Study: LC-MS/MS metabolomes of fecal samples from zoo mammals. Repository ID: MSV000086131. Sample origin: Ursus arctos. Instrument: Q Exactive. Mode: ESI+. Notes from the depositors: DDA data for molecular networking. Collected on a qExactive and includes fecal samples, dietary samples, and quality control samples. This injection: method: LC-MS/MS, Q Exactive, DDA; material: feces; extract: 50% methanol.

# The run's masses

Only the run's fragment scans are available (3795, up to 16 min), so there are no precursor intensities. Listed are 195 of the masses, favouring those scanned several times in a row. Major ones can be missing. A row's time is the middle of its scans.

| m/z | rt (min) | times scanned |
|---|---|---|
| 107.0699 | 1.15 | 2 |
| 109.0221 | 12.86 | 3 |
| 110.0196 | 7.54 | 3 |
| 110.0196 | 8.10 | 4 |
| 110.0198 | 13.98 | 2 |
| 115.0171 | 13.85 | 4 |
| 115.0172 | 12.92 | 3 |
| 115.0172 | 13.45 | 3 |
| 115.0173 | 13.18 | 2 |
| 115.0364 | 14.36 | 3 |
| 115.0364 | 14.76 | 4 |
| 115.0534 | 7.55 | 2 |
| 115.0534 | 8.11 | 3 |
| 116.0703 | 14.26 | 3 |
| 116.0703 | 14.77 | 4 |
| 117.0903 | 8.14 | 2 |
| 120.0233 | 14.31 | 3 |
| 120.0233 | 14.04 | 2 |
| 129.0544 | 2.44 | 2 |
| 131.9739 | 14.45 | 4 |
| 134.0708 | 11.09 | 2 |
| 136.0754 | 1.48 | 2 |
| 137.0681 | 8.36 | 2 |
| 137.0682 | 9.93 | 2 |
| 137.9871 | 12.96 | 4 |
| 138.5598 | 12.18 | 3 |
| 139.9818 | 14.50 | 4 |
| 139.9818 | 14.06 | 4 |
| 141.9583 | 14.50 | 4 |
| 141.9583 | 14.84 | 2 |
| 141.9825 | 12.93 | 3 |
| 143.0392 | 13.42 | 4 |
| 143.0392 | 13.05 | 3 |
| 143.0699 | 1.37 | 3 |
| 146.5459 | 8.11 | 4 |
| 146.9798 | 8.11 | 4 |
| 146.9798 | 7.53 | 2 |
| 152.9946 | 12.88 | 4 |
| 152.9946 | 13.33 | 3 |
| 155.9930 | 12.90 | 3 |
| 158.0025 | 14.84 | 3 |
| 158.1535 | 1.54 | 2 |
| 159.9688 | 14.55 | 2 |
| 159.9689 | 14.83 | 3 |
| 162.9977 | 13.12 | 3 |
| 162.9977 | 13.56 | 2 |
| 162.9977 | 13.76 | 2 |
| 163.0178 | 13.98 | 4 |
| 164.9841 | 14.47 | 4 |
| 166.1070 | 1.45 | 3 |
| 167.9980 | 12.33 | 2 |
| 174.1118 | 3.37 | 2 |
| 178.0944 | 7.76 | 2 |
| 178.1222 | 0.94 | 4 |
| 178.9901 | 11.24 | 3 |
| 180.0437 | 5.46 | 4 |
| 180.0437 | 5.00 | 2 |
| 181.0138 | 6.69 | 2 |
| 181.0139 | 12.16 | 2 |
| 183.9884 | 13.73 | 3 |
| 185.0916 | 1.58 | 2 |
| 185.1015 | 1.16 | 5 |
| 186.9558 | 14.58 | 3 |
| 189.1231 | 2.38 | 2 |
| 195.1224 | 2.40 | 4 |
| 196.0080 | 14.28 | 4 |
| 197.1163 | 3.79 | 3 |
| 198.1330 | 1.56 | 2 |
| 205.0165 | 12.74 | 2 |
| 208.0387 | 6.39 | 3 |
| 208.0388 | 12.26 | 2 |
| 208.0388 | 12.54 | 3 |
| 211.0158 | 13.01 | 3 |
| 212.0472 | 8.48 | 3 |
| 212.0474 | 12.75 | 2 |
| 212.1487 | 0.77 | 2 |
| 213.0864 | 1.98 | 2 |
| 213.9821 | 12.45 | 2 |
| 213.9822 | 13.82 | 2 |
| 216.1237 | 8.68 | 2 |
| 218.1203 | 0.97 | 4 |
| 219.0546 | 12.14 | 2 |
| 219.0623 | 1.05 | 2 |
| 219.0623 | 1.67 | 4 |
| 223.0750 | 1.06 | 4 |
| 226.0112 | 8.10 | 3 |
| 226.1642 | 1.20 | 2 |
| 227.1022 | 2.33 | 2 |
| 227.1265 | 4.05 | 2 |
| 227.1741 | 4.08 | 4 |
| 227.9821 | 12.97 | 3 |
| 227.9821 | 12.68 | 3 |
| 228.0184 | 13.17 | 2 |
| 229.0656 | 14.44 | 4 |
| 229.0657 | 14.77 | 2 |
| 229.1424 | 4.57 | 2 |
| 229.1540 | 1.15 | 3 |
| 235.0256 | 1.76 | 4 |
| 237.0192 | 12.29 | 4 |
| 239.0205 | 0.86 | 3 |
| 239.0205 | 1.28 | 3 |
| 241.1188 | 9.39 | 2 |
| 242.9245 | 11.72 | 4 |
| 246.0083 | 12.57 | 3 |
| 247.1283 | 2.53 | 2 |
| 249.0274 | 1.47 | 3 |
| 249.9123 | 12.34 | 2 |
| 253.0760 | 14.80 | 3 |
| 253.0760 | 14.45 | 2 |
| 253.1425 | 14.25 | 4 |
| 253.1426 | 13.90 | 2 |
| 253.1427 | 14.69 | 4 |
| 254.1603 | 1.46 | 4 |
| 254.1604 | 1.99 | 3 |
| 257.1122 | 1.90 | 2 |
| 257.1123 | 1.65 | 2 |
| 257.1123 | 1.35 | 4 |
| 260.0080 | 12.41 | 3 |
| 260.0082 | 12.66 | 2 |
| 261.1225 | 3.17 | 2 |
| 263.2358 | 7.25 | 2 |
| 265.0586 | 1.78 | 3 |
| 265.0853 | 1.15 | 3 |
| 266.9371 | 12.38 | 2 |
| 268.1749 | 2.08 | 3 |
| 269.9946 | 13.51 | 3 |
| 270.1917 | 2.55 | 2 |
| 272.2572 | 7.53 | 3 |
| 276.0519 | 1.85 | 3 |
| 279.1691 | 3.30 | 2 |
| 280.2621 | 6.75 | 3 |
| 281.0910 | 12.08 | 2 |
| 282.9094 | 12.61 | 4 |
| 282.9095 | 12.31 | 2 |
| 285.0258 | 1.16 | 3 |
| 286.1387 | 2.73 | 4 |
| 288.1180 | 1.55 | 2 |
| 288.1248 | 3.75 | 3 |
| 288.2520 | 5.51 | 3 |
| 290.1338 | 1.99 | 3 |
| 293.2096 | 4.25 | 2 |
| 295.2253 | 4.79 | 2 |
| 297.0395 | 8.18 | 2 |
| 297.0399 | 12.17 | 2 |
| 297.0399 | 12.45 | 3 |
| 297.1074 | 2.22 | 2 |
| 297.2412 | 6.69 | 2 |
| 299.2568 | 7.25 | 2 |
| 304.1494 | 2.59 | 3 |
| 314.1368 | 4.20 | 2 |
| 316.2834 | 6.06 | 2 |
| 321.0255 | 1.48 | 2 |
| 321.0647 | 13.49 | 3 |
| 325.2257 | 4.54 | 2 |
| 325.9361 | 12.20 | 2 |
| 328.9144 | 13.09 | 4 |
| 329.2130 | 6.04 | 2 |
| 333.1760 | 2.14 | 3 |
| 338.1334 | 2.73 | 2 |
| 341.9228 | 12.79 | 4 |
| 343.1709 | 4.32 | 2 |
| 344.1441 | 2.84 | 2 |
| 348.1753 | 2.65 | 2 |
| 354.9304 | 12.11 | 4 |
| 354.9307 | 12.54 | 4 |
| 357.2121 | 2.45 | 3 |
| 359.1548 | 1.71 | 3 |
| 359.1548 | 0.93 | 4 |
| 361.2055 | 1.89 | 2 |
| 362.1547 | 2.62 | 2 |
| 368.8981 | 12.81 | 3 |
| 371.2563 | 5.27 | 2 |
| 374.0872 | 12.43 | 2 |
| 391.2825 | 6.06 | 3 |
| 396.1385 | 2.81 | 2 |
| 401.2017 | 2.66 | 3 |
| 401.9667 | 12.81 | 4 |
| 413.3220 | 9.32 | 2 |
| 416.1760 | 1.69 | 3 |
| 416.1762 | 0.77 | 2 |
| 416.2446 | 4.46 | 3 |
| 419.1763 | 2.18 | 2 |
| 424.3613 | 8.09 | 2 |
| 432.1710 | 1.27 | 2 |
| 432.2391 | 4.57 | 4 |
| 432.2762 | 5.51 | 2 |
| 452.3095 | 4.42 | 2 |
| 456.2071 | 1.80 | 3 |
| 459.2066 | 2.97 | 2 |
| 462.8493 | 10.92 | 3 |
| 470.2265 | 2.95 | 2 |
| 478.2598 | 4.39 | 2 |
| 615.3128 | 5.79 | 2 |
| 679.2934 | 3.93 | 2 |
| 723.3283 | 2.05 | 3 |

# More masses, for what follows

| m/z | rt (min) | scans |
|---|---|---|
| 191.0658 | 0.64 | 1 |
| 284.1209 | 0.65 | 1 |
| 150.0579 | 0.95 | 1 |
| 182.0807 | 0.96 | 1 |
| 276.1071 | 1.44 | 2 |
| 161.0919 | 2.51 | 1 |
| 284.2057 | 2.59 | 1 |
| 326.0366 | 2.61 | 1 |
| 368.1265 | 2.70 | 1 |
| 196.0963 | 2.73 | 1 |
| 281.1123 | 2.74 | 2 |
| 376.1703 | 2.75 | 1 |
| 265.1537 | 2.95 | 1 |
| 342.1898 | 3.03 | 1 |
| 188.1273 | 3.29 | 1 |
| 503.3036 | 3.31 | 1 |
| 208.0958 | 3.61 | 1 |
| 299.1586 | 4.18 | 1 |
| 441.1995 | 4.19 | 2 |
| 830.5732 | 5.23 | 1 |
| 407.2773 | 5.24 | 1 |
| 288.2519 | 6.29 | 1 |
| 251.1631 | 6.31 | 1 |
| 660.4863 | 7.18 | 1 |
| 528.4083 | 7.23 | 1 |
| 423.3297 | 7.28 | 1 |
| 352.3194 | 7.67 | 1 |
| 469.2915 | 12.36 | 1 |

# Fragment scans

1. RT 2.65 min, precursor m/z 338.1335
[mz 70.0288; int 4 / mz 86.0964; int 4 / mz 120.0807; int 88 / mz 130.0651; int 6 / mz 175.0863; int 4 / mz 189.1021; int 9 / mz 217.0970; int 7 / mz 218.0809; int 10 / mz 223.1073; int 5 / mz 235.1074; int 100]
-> Likely Asp-Phe-Gly, NC(CC(=O)O)C(=O)NC(Cc1ccccc1)C(=O)NCC(=O)O or a close isomer (C15H19N3O6, [M+H]+).
Peak formulas, by exact mass:
m/z 235.1074 C12H15N2O3+
m/z 223.1073 C11H15N2O3+
m/z 218.0809 C12H12NO3+
m/z 217.0970 C12H13N2O2+
m/z 189.1021 C11H13N2O+
m/z 175.0863 C10H11N2O+
m/z 130.0651 C9H8N+
m/z 120.0807 C8H10N+
m/z 86.0964 C5H12N+
m/z 70.0288 C3H4NO+

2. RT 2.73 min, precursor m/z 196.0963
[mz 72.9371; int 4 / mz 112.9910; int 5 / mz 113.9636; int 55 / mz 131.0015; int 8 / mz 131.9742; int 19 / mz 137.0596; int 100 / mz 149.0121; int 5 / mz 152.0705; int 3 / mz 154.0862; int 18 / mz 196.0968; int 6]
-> [M+H]+ of C10H13NO3; a weak lead is N-Acetyldopamine, CC(=O)NCCc1ccc(O)c(O)c1 or something close to it. Likely class: Phenols.
Peak formulas, by exact mass:
m/z 196.0968 precursor
m/z 154.0862 C8H12NO2+ loss of C2H2O
m/z 137.0596 C8H9O2+ loss of C2H5NO
Structure candidates for C10H13NO3 [M+H]+, most likely first:
N-Acetyldopamine, CC(=O)NCCc1ccc(O)c(O)c1: 34%
something else: 66%

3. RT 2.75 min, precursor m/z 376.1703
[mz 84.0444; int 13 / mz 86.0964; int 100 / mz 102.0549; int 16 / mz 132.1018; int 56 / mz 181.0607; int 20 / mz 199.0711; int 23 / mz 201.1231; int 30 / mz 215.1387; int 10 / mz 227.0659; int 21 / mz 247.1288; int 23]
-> [M+H]+ of C15H25N3O8; a weak lead is Glu-Asp-Ile, CCC(C)C(NC(=O)C(CC(=O)O)NC(=O)C(N)CCC(=O)O)C(=O)O or something close to it.
Peak formulas, by exact mass:
m/z 247.1288 C10H19N2O5+
m/z 227.0659 C9H11N2O5+
m/z 215.1387 C10H19N2O3+
m/z 201.1231 C9H17N2O3+
m/z 199.0711 C8H11N2O4+
m/z 181.0607 C8H9N2O3+
m/z 132.1018 C6H14NO2+
m/z 102.0549 C4H8NO2+
m/z 86.0964 C5H12N+
m/z 84.0444 C4H6NO+
Structure candidates for C15H25N3O8 [M+H]+, most likely first:
Glu-Asp-Ile, CCC(C)C(NC(=O)C(CC(=O)O)NC(=O)C(N)CCC(=O)O)C(=O)O: 28%
Glu-Asp-Leu, CC(C)CC(NC(=O)C(CC(=O)O)NC(=O)C(N)CCC(=O)O)C(=O)O: 5%
something else: 67%

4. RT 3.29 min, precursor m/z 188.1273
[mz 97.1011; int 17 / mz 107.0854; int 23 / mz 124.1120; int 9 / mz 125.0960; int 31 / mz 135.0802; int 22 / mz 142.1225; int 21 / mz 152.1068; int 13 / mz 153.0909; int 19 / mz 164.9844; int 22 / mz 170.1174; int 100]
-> Tentatively 9-amino-9-oxononanoic acid, NC(=O)CCCCCCCC(=O)O (C9H17NO3, [M+H]+). Likely class: Fatty Acyls.
Peak formulas, by exact mass:
m/z 170.1174 C9H16NO2+ loss of H2O
m/z 153.0909 C9H13O2+ loss of H2O + NH3
m/z 152.1068 C9H14NO+ loss of 2 H2O
m/z 142.1225 C8H16NO+ loss of CH2O2
m/z 135.0802 C9H11O+ loss of 2 H2O + NH3
m/z 125.0960 C8H13O+ loss of CH5NO2
m/z 124.1120 C8H14N+ loss of CH2O2 + H2O
m/z 107.0854 C8H11+
m/z 97.1011 C7H13+ loss of C2H5NO3
Structure candidates for C9H17NO3 [M+H]+, most likely first:
9-amino-9-oxononanoic acid, NC(=O)CCCCCCCC(=O)O: 52%
8-amino-7-oxononanoic acid, CC(N)C(=O)CCCCCC(=O)O: 7%
8-amino-2-methyl-8-oxooctanoic acid, CC(CCCCCC(N)=O)C(=O)O: 5%
something else: 36%

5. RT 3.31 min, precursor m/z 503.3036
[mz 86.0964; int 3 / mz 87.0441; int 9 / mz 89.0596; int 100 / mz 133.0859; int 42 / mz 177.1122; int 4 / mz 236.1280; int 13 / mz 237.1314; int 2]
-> Neutral formula C22H46O12 ([M+H]+); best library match undecaethylene glycol, SMILES OCCOCCOCCOCCOCCOCCOCCOCCOCCOCCOCCO.
Peak formulas, by exact mass:
m/z 177.1122 C8H17O4+
m/z 133.0859 C6H13O3+
m/z 89.0596 C4H9O2+
m/z 87.0441 C4H7O2+

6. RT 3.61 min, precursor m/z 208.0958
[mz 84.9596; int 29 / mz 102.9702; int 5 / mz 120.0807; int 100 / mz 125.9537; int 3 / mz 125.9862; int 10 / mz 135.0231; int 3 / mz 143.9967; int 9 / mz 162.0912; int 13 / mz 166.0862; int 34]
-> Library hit: N-acetylphenylalanine; C11H13NO3; [M+H]+; CC(=O)NC(Cc1ccccc1)C(=O)O.
Peak formulas, by exact mass:
m/z 166.0862 C9H12NO2+ loss of C2H2O
m/z 162.0912 C10H12NO+ loss of CH2O2
m/z 120.0807 C8H10N+ phenylalanine immonium

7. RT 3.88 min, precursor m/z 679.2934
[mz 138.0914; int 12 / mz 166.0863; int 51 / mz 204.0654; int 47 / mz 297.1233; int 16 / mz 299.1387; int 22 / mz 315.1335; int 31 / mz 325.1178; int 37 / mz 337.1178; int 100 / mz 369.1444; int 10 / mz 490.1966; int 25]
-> Tentatively Hv-NCC-1, COC(=O)C1C(=O)c2c([nH]c(Cc3[nH]c(C=O)c(C)c3CCO)c2C)C1c1[nH]c(CC2NC(=O)C(C(O)CO)=C2C)c(C)c1CCC(=O)O (C35H42N4O10, [M+H]+).
Peak formulas, by exact mass:
m/z 490.1966 C27H28N3O6+
m/z 369.1444 C20H21N2O5+
m/z 337.1178 C19H17N2O4+
m/z 325.1178 C18H17N2O4+
m/z 315.1335 C17H19N2O4+
m/z 299.1387 C17H19N2O3+
m/z 297.1233 C17H17N2O3+
m/z 204.0654 C11H10NO3+
m/z 166.0863 C9H12NO2+
m/z 138.0914 C8H12NO+
Structure candidates for C35H42N4O10 [M+H]+, most likely first:
Hv-NCC-1, COC(=O)C1C(=O)c2c([nH]c(Cc3[nH]c(C=O)c(C)c3CCO)c2C)C1c1[nH]c(CC2NC(=O)C(C(O)CO)=C2C)c(C)c1CCC(=O)O: 56%
something else: 44%

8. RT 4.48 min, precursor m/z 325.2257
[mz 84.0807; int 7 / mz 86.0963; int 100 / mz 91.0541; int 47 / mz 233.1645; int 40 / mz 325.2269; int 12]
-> [M]+, C21H29N2O, CC[N+](CC)(CC(=O)Nc1c(C)cccc1C)Cc1ccccc1, Denatonium [level 2].
Peak formulas, by exact mass:
m/z 325.2269 precursor
m/z 233.1645 C14H21N2O+ loss of C7H8
m/z 91.0541 C7H7+ benzyl/tropylium
m/z 86.0963 C5H12N+
m/z 84.0807 C5H10N+

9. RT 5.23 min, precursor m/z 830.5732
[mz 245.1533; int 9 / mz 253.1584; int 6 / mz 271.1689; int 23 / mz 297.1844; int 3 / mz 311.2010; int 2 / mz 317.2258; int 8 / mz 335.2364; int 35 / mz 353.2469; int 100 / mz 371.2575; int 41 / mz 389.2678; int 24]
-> Likely 3-Dehydrocholic acid, CC(CCC(=O)O)C1CCC2C3C(O)CC4CC(=O)CCC4(C)C3CC(O)C12C or a close isomer (C24H38O5, [2M+NH4]+). Likely class: Steroids and steroid derivatives. This ion alone may not settle the call.
Peak formulas, by exact mass:
m/z 389.2678 C24H37O4+
m/z 371.2575 C24H35O3+
m/z 353.2469 C24H33O2+
m/z 335.2364 C24H31O+
m/z 317.2258 C24H29+
m/z 271.1689 C18H23O2+
m/z 253.1584 C18H21O+
m/z 245.1533 C16H21O2+

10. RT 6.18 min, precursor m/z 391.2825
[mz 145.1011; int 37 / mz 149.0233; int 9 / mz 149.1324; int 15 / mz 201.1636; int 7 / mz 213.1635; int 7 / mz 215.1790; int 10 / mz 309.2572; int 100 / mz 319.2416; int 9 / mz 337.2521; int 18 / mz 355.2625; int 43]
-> [M+H]+ of 12-Ketolithocholic acid (C24H38O4); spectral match. C1C(=O)C2(C)C(C(C)CCC(=O)O)CCC2C2CCC3CC(O)CCC3(C)C12.
Peak formulas, by exact mass:
m/z 355.2625 C24H35O2+ loss of 2 H2O
m/z 337.2521 C24H33O+ loss of 3 H2O
m/z 319.2416 C24H31+
m/z 309.2572 C23H33+
m/z 215.1790 C16H23+
m/z 213.1635 C16H21+
m/z 201.1636 C15H21+
m/z 149.1324 C11H17+
m/z 145.1011 C11H13+

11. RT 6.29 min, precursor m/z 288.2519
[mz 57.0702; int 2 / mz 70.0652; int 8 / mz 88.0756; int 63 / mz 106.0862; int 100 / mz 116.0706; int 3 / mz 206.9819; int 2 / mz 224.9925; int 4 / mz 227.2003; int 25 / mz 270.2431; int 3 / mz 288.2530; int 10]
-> [M+H]+ of Lauryl diethanolamide (C16H33NO3); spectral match. CCCCCCCCCCCC(=O)N(CCO)CCO The spectrum does not place double bonds or branches.
Peak formulas, by exact mass:
m/z 288.2530 precursor
m/z 270.2431 C16H32NO2+ loss of H2O
m/z 227.2003 C14H27O2+ loss of C2H7NO
m/z 106.0862 C4H12NO2+
m/z 88.0756 C4H10NO+
m/z 70.0652 C4H8N+

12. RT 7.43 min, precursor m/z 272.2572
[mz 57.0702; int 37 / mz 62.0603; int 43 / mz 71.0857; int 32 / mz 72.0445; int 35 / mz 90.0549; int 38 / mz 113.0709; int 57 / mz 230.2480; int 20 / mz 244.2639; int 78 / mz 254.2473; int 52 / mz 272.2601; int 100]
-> [M+H]+ of NAE 14:0, C16H33NO2 (rule-based lipid annotation).
Peak formulas, by exact mass:
m/z 272.2601 precursor
m/z 254.2473 C16H32NO+ loss of H2O
m/z 244.2639 C15H34NO+ loss of CO
m/z 230.2480 C14H32NO+ loss of C2H2O
m/z 90.0549 C3H8NO2+
m/z 72.0445 C3H6NO+
m/z 71.0857 C5H11+
m/z 62.0603 C2H8NO+
m/z 57.0702 C4H9+

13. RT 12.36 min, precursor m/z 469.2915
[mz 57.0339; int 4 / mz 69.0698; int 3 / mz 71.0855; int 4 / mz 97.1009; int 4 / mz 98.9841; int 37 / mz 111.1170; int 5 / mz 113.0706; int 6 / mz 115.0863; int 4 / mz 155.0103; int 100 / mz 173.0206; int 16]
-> A weak lead: LPG O-16:1, C22H45O8P, [M+H]+.
Peak formulas, by exact mass:
m/z 173.0206 C3H10O6P+
m/z 155.0103 C3H8O5P+
m/z 111.1170 C8H15+
m/z 98.9841 H4O4P+
m/z 97.1009 C7H13+
m/z 71.0855 C5H11+

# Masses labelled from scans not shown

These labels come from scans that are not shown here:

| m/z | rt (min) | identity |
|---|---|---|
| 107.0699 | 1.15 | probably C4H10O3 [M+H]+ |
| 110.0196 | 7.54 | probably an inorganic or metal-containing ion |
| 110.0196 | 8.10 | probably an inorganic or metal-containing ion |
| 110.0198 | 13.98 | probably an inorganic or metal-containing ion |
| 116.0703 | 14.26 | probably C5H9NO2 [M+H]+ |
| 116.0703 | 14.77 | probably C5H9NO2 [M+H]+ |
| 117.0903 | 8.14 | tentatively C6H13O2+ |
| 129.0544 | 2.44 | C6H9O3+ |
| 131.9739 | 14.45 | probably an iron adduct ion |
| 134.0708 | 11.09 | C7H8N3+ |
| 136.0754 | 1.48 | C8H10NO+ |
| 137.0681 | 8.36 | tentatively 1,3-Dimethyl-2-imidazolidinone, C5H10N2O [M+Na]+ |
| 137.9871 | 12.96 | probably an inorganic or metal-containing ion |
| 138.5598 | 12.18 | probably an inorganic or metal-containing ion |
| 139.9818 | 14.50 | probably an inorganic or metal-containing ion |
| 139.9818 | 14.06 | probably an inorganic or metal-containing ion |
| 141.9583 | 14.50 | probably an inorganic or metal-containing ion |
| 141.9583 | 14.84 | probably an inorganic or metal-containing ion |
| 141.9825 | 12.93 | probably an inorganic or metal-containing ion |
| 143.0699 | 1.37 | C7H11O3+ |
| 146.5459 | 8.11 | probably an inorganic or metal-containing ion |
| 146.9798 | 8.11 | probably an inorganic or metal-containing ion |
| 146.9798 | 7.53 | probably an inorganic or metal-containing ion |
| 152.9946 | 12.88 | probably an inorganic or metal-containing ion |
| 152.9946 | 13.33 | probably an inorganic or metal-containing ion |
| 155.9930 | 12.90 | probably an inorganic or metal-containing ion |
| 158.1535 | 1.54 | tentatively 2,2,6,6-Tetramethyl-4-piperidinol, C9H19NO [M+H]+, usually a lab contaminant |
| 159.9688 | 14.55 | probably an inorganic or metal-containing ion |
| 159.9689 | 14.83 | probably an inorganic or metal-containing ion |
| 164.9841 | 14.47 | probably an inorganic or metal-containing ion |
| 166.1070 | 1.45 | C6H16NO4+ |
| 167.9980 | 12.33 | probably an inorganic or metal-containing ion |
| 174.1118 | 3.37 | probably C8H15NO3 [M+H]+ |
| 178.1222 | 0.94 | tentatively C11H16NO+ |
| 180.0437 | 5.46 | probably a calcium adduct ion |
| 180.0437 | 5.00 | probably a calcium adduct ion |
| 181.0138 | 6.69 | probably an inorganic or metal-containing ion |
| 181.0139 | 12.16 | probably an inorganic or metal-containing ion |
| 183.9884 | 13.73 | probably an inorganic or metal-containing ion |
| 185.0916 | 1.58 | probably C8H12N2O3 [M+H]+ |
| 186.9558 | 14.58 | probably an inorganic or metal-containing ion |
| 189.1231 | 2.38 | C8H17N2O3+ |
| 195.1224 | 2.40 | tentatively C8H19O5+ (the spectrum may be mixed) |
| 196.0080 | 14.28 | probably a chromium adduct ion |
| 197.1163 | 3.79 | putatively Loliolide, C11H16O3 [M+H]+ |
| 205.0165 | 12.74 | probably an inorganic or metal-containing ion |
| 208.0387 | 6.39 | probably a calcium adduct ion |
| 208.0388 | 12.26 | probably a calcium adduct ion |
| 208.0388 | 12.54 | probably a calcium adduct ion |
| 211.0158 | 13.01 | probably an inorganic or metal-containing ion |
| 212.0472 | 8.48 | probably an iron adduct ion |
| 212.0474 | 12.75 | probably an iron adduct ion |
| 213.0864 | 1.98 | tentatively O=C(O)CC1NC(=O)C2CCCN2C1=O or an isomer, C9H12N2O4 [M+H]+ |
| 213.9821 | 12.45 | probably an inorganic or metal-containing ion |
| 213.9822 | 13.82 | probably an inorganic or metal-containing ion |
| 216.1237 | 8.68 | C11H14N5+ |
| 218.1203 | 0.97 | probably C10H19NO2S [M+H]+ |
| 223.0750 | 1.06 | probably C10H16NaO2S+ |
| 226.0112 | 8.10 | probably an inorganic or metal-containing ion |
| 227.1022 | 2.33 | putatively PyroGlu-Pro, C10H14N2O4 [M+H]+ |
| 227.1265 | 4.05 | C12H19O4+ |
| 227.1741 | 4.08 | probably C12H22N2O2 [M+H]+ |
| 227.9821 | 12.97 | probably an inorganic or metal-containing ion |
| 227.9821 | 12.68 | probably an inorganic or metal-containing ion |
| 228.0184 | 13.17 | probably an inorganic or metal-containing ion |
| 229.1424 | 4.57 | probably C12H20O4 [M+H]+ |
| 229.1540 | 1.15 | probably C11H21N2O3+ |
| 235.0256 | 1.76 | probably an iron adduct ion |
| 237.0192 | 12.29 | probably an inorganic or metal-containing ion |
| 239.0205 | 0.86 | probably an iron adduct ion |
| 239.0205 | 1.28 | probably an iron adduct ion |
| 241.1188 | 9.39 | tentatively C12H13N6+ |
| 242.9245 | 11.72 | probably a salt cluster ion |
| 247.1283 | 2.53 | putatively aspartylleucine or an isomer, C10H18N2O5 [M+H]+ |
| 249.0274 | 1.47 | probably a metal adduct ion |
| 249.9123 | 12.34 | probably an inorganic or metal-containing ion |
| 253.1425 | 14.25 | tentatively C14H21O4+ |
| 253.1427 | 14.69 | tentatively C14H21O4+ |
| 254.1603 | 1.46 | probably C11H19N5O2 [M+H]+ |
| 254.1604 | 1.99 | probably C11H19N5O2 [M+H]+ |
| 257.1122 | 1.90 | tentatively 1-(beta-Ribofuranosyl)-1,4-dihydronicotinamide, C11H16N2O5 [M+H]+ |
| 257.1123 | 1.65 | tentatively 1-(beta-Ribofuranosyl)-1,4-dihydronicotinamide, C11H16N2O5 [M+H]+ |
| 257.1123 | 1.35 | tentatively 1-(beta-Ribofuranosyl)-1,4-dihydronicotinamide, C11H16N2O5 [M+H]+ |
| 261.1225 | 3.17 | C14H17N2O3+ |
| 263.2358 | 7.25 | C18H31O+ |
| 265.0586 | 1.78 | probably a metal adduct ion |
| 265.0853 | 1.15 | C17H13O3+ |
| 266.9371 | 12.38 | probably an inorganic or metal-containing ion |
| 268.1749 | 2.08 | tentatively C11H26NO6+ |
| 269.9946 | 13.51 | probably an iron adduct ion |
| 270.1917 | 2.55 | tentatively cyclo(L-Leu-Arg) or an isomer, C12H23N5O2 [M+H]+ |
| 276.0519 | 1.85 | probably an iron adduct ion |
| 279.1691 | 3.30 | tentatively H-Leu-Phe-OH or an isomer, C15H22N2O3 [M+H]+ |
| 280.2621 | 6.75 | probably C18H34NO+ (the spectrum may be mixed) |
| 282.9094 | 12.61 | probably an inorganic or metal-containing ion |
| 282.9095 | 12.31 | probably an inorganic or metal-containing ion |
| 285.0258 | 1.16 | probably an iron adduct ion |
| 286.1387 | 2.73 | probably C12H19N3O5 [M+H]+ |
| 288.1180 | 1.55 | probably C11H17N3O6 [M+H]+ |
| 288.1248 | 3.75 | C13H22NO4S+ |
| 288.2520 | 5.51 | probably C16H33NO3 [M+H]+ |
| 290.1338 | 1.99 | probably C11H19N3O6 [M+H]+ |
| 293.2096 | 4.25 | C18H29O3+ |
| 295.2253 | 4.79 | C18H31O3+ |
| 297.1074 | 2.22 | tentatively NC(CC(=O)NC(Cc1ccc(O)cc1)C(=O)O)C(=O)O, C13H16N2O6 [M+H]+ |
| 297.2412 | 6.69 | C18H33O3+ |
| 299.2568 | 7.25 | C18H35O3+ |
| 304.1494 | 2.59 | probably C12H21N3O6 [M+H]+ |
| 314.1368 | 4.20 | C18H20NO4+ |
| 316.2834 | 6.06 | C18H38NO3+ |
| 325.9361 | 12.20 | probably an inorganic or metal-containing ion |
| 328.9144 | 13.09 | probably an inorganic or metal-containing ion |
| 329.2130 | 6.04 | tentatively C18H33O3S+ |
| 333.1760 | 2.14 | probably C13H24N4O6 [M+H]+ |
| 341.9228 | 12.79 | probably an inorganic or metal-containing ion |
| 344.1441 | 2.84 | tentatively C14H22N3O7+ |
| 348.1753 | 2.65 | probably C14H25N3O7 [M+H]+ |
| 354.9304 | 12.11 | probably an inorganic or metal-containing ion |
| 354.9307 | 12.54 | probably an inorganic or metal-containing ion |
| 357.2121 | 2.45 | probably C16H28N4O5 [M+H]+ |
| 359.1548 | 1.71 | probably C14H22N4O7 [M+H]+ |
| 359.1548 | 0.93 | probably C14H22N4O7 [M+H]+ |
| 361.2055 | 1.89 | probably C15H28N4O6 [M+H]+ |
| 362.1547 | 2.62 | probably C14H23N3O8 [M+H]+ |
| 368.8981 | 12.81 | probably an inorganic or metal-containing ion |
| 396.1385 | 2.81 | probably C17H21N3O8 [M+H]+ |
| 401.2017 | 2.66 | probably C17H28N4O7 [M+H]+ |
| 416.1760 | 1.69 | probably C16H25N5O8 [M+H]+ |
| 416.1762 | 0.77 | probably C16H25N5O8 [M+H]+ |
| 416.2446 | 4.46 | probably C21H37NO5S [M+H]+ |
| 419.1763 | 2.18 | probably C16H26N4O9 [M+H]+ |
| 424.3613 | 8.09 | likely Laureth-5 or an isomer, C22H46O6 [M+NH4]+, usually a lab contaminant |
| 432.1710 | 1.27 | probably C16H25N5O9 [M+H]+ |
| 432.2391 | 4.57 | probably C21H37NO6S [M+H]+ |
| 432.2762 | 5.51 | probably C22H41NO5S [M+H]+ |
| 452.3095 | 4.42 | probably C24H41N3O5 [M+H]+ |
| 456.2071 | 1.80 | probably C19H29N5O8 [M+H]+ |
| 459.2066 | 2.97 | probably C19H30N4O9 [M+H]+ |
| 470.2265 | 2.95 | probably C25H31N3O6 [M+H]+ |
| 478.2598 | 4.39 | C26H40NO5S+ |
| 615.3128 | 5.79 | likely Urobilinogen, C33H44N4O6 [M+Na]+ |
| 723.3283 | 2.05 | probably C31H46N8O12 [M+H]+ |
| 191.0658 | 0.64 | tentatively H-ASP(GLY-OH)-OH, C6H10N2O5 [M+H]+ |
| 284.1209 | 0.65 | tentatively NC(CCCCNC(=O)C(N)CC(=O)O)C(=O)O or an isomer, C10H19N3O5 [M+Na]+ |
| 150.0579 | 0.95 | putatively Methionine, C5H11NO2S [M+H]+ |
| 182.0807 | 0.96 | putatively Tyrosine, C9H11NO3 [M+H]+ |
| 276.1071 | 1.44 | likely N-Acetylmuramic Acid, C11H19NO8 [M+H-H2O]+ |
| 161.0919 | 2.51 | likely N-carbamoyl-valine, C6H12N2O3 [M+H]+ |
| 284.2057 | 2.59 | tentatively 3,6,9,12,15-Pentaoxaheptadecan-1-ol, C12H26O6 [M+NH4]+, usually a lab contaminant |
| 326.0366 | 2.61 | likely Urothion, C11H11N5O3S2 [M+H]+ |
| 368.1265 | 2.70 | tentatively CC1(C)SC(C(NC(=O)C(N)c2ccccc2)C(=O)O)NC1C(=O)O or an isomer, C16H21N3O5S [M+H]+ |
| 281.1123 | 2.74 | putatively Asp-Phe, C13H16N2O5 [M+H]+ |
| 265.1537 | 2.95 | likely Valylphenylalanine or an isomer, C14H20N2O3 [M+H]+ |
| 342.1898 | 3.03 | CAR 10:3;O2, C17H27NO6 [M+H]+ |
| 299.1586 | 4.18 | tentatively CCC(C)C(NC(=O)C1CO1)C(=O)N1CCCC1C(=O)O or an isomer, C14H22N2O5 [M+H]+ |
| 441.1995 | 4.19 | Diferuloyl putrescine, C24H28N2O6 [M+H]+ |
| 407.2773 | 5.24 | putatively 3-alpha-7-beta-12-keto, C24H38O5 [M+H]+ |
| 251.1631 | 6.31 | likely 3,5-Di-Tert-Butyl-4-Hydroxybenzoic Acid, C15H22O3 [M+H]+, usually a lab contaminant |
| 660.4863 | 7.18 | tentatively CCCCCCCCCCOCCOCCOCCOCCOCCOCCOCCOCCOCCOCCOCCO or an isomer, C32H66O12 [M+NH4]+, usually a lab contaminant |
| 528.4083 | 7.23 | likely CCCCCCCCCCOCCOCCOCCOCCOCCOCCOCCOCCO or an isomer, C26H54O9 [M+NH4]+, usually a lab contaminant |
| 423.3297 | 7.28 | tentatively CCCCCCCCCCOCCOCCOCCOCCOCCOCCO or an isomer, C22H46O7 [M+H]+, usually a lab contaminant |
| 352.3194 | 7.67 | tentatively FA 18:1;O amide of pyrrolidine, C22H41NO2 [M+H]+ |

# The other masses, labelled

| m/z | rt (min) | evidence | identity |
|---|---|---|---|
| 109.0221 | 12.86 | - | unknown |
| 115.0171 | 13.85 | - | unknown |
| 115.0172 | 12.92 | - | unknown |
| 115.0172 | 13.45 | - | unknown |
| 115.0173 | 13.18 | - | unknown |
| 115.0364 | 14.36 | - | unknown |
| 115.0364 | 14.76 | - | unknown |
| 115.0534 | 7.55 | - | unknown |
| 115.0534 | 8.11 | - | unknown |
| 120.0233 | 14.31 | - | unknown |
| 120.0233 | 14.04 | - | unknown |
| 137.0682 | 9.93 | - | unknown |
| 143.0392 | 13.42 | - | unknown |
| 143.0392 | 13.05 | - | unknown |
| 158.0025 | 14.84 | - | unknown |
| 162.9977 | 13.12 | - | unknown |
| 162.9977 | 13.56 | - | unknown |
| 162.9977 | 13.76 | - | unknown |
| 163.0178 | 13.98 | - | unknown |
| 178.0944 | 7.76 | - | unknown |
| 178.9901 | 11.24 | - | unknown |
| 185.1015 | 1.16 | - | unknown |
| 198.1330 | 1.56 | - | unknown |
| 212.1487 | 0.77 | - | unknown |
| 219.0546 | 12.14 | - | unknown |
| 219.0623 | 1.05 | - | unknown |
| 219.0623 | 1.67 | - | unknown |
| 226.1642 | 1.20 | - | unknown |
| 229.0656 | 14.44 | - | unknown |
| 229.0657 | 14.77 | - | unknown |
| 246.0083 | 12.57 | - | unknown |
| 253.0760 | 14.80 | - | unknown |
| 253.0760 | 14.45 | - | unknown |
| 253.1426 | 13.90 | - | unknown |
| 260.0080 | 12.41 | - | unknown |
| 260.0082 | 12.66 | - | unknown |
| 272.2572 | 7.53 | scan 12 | NAE 14:0, C16H33NO2 [M+H]+ |
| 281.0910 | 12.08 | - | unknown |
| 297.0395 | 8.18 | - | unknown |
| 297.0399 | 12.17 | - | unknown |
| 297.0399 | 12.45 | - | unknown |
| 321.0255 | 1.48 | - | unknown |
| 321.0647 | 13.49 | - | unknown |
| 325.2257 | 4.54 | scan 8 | putatively Denatonium, C21H29N2O [M]+, usually a lab contaminant |
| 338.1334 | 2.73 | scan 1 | likely Asp-Phe-Gly or an isomer, C15H19N3O6 [M+H]+ |
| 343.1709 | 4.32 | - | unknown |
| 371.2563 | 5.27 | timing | probably [M+H-2H2O]+ of the molecule that gives 407.2773 (putatively 3-alpha-7-beta-12-keto) |
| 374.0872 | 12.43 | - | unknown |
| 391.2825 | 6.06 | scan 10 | putatively 12-Ketolithocholic acid, C24H38O4 [M+H]+ |
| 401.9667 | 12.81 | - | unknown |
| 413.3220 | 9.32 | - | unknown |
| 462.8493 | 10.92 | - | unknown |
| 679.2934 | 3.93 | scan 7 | tentatively Hv-NCC-1, C35H42N4O10 [M+H]+ |
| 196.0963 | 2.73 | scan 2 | tentatively N-Acetyldopamine or an isomer, C10H13NO3 [M+H]+ |
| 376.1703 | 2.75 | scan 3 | tentatively Glu-Asp-Ile or an isomer, C15H25N3O8 [M+H]+ |
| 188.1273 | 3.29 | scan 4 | tentatively 9-amino-9-oxononanoic acid, C9H17NO3 [M+H]+ |
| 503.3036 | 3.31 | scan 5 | putatively undecaethylene glycol, C22H46O12 [M+H]+, usually a lab contaminant |
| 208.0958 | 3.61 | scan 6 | putatively N-acetylphenylalanine, C11H13NO3 [M+H]+ |
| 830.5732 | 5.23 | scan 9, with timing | likely 3-Dehydrocholic acid or an isomer, C24H38O5 [2M+NH4]+, though it may just be [2M+NH4]+ of the molecule that gives 407.2773 (putatively 3-alpha-7-beta-12-keto) |
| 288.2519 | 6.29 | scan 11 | putatively Lauryl diethanolamide or an isomer, C16H33NO3 [M+H]+, usually a lab contaminant |
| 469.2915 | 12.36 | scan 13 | tentatively LPG O-16:1, C22H45O8P [M+H]+ |

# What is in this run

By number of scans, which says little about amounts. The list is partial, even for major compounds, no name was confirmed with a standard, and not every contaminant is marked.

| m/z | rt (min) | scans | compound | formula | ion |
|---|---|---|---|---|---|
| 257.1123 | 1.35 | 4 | tentatively 1-(beta-Ribofuranosyl)-1,4-dihydronicotinamide | C11H16N2O5 | [M+H]+ |
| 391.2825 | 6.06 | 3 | putatively 12-Ketolithocholic acid | C24H38O4 | [M+H]+ |
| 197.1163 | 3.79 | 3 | putatively Loliolide | C11H16O3 | [M+H]+ |
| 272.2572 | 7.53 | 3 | NAE 14:0 | C16H33NO2 | [M+H]+ |
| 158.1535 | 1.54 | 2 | tentatively 2,2,6,6-Tetramethyl-4-piperidinol, usually a lab contaminant | C9H19NO | [M+H]+ |
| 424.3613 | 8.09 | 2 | likely Laureth-5 or an isomer, usually a lab contaminant | C22H46O6 | [M+NH4]+ |
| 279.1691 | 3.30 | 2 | tentatively H-Leu-Phe-OH or an isomer | C15H22N2O3 | [M+H]+ |
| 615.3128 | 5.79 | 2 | likely Urobilinogen | C33H44N4O6 | [M+Na]+ |
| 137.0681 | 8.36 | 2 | tentatively 1,3-Dimethyl-2-imidazolidinone | C5H10N2O | [M+Na]+ |
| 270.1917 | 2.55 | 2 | tentatively cyclo(L-Leu-Arg) or an isomer | C12H23N5O2 | [M+H]+ |
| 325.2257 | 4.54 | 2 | putatively Denatonium, usually a lab contaminant | C21H29N2O | [M]+ |
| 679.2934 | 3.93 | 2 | tentatively Hv-NCC-1 | C35H42N4O10 | [M+H]+ |
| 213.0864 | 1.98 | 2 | tentatively O=C(O)CC1NC(=O)C2CCCN2C1=O or an isomer | C9H12N2O4 | [M+H]+ |
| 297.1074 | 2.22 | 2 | tentatively NC(CC(=O)NC(Cc1ccc(O)cc1)C(=O)O)C(=O)O | C13H16N2O6 | [M+H]+ |
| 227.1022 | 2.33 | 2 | putatively PyroGlu-Pro | C10H14N2O4 | [M+H]+ |
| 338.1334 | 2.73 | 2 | likely Asp-Phe-Gly or an isomer | C15H19N3O6 | [M+H]+ |
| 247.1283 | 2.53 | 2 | putatively aspartylleucine or an isomer | C10H18N2O5 | [M+H]+ |
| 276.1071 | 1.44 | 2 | likely N-Acetylmuramic Acid | C11H19NO8 | [M+H-H2O]+ |
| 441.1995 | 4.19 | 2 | Diferuloyl putrescine | C24H28N2O6 | [M+H]+ |
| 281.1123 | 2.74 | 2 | putatively Asp-Phe | C13H16N2O5 | [M+H]+ |
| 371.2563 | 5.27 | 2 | putatively 3-alpha-7-beta-12-keto | C24H38O5 | probably [M+H-2H2O]+ |
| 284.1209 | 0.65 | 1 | tentatively NC(CCCCNC(=O)C(N)CC(=O)O)C(=O)O or an isomer | C10H19N3O5 | [M+Na]+ |
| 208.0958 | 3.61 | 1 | putatively N-acetylphenylalanine | C11H13NO3 | [M+H]+ |
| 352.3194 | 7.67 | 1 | tentatively FA 18:1;O amide of pyrrolidine | C22H41NO2 | [M+H]+ |
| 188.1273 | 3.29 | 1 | tentatively 9-amino-9-oxononanoic acid | C9H17NO3 | [M+H]+ |
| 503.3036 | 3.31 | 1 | putatively undecaethylene glycol, usually a lab contaminant | C22H46O12 | [M+H]+ |
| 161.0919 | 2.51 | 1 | likely N-carbamoyl-valine | C6H12N2O3 | [M+H]+ |
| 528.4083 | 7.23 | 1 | likely CCCCCCCCCCOCCOCCOCCOCCOCCOCCOCCOCCO or an isomer, usually a lab contaminant | C26H54O9 | [M+NH4]+ |
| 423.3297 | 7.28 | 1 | tentatively CCCCCCCCCCOCCOCCOCCOCCOCCOCCO or an isomer, usually a lab contaminant | C22H46O7 | [M+H]+ |
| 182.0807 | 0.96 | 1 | putatively Tyrosine | C9H11NO3 | [M+H]+ |
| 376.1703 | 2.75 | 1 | tentatively Glu-Asp-Ile or an isomer | C15H25N3O8 | [M+H]+ |
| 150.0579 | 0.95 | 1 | putatively Methionine | C5H11NO2S | [M+H]+ |
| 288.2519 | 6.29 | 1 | putatively Lauryl diethanolamide or an isomer, usually a lab contaminant | C16H33NO3 | [M+H]+ |
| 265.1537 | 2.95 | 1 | likely Valylphenylalanine or an isomer | C14H20N2O3 | [M+H]+ |
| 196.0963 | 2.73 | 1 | tentatively N-Acetyldopamine or an isomer | C10H13NO3 | [M+H]+ |
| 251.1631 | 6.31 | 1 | likely 3,5-Di-Tert-Butyl-4-Hydroxybenzoic Acid, usually a lab contaminant | C15H22O3 | [M+H]+ |
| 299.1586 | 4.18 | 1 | tentatively CCC(C)C(NC(=O)C1CO1)C(=O)N1CCCC1C(=O)O or an isomer | C14H22N2O5 | [M+H]+ |
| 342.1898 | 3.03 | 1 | CAR 10:3;O2 | C17H27NO6 | [M+H]+ |
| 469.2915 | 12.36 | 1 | tentatively LPG O-16:1 | C22H45O8P | [M+H]+ |
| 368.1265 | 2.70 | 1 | tentatively CC1(C)SC(C(NC(=O)C(N)c2ccccc2)C(=O)O)NC1C(=O)O or an isomer | C16H21N3O5S | [M+H]+ |
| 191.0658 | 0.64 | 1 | tentatively H-ASP(GLY-OH)-OH | C6H10N2O5 | [M+H]+ |
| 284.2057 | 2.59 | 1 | tentatively 3,6,9,12,15-Pentaoxaheptadecan-1-ol, usually a lab contaminant | C12H26O6 | [M+NH4]+ |
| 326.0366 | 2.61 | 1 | likely Urothion | C11H11N5O3S2 | [M+H]+ |
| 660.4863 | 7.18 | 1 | tentatively CCCCCCCCCCOCCOCCOCCOCCOCCOCCOCCOCCOCCOCCOCCO or an isomer, usually a lab contaminant | C32H66O12 | [M+NH4]+ |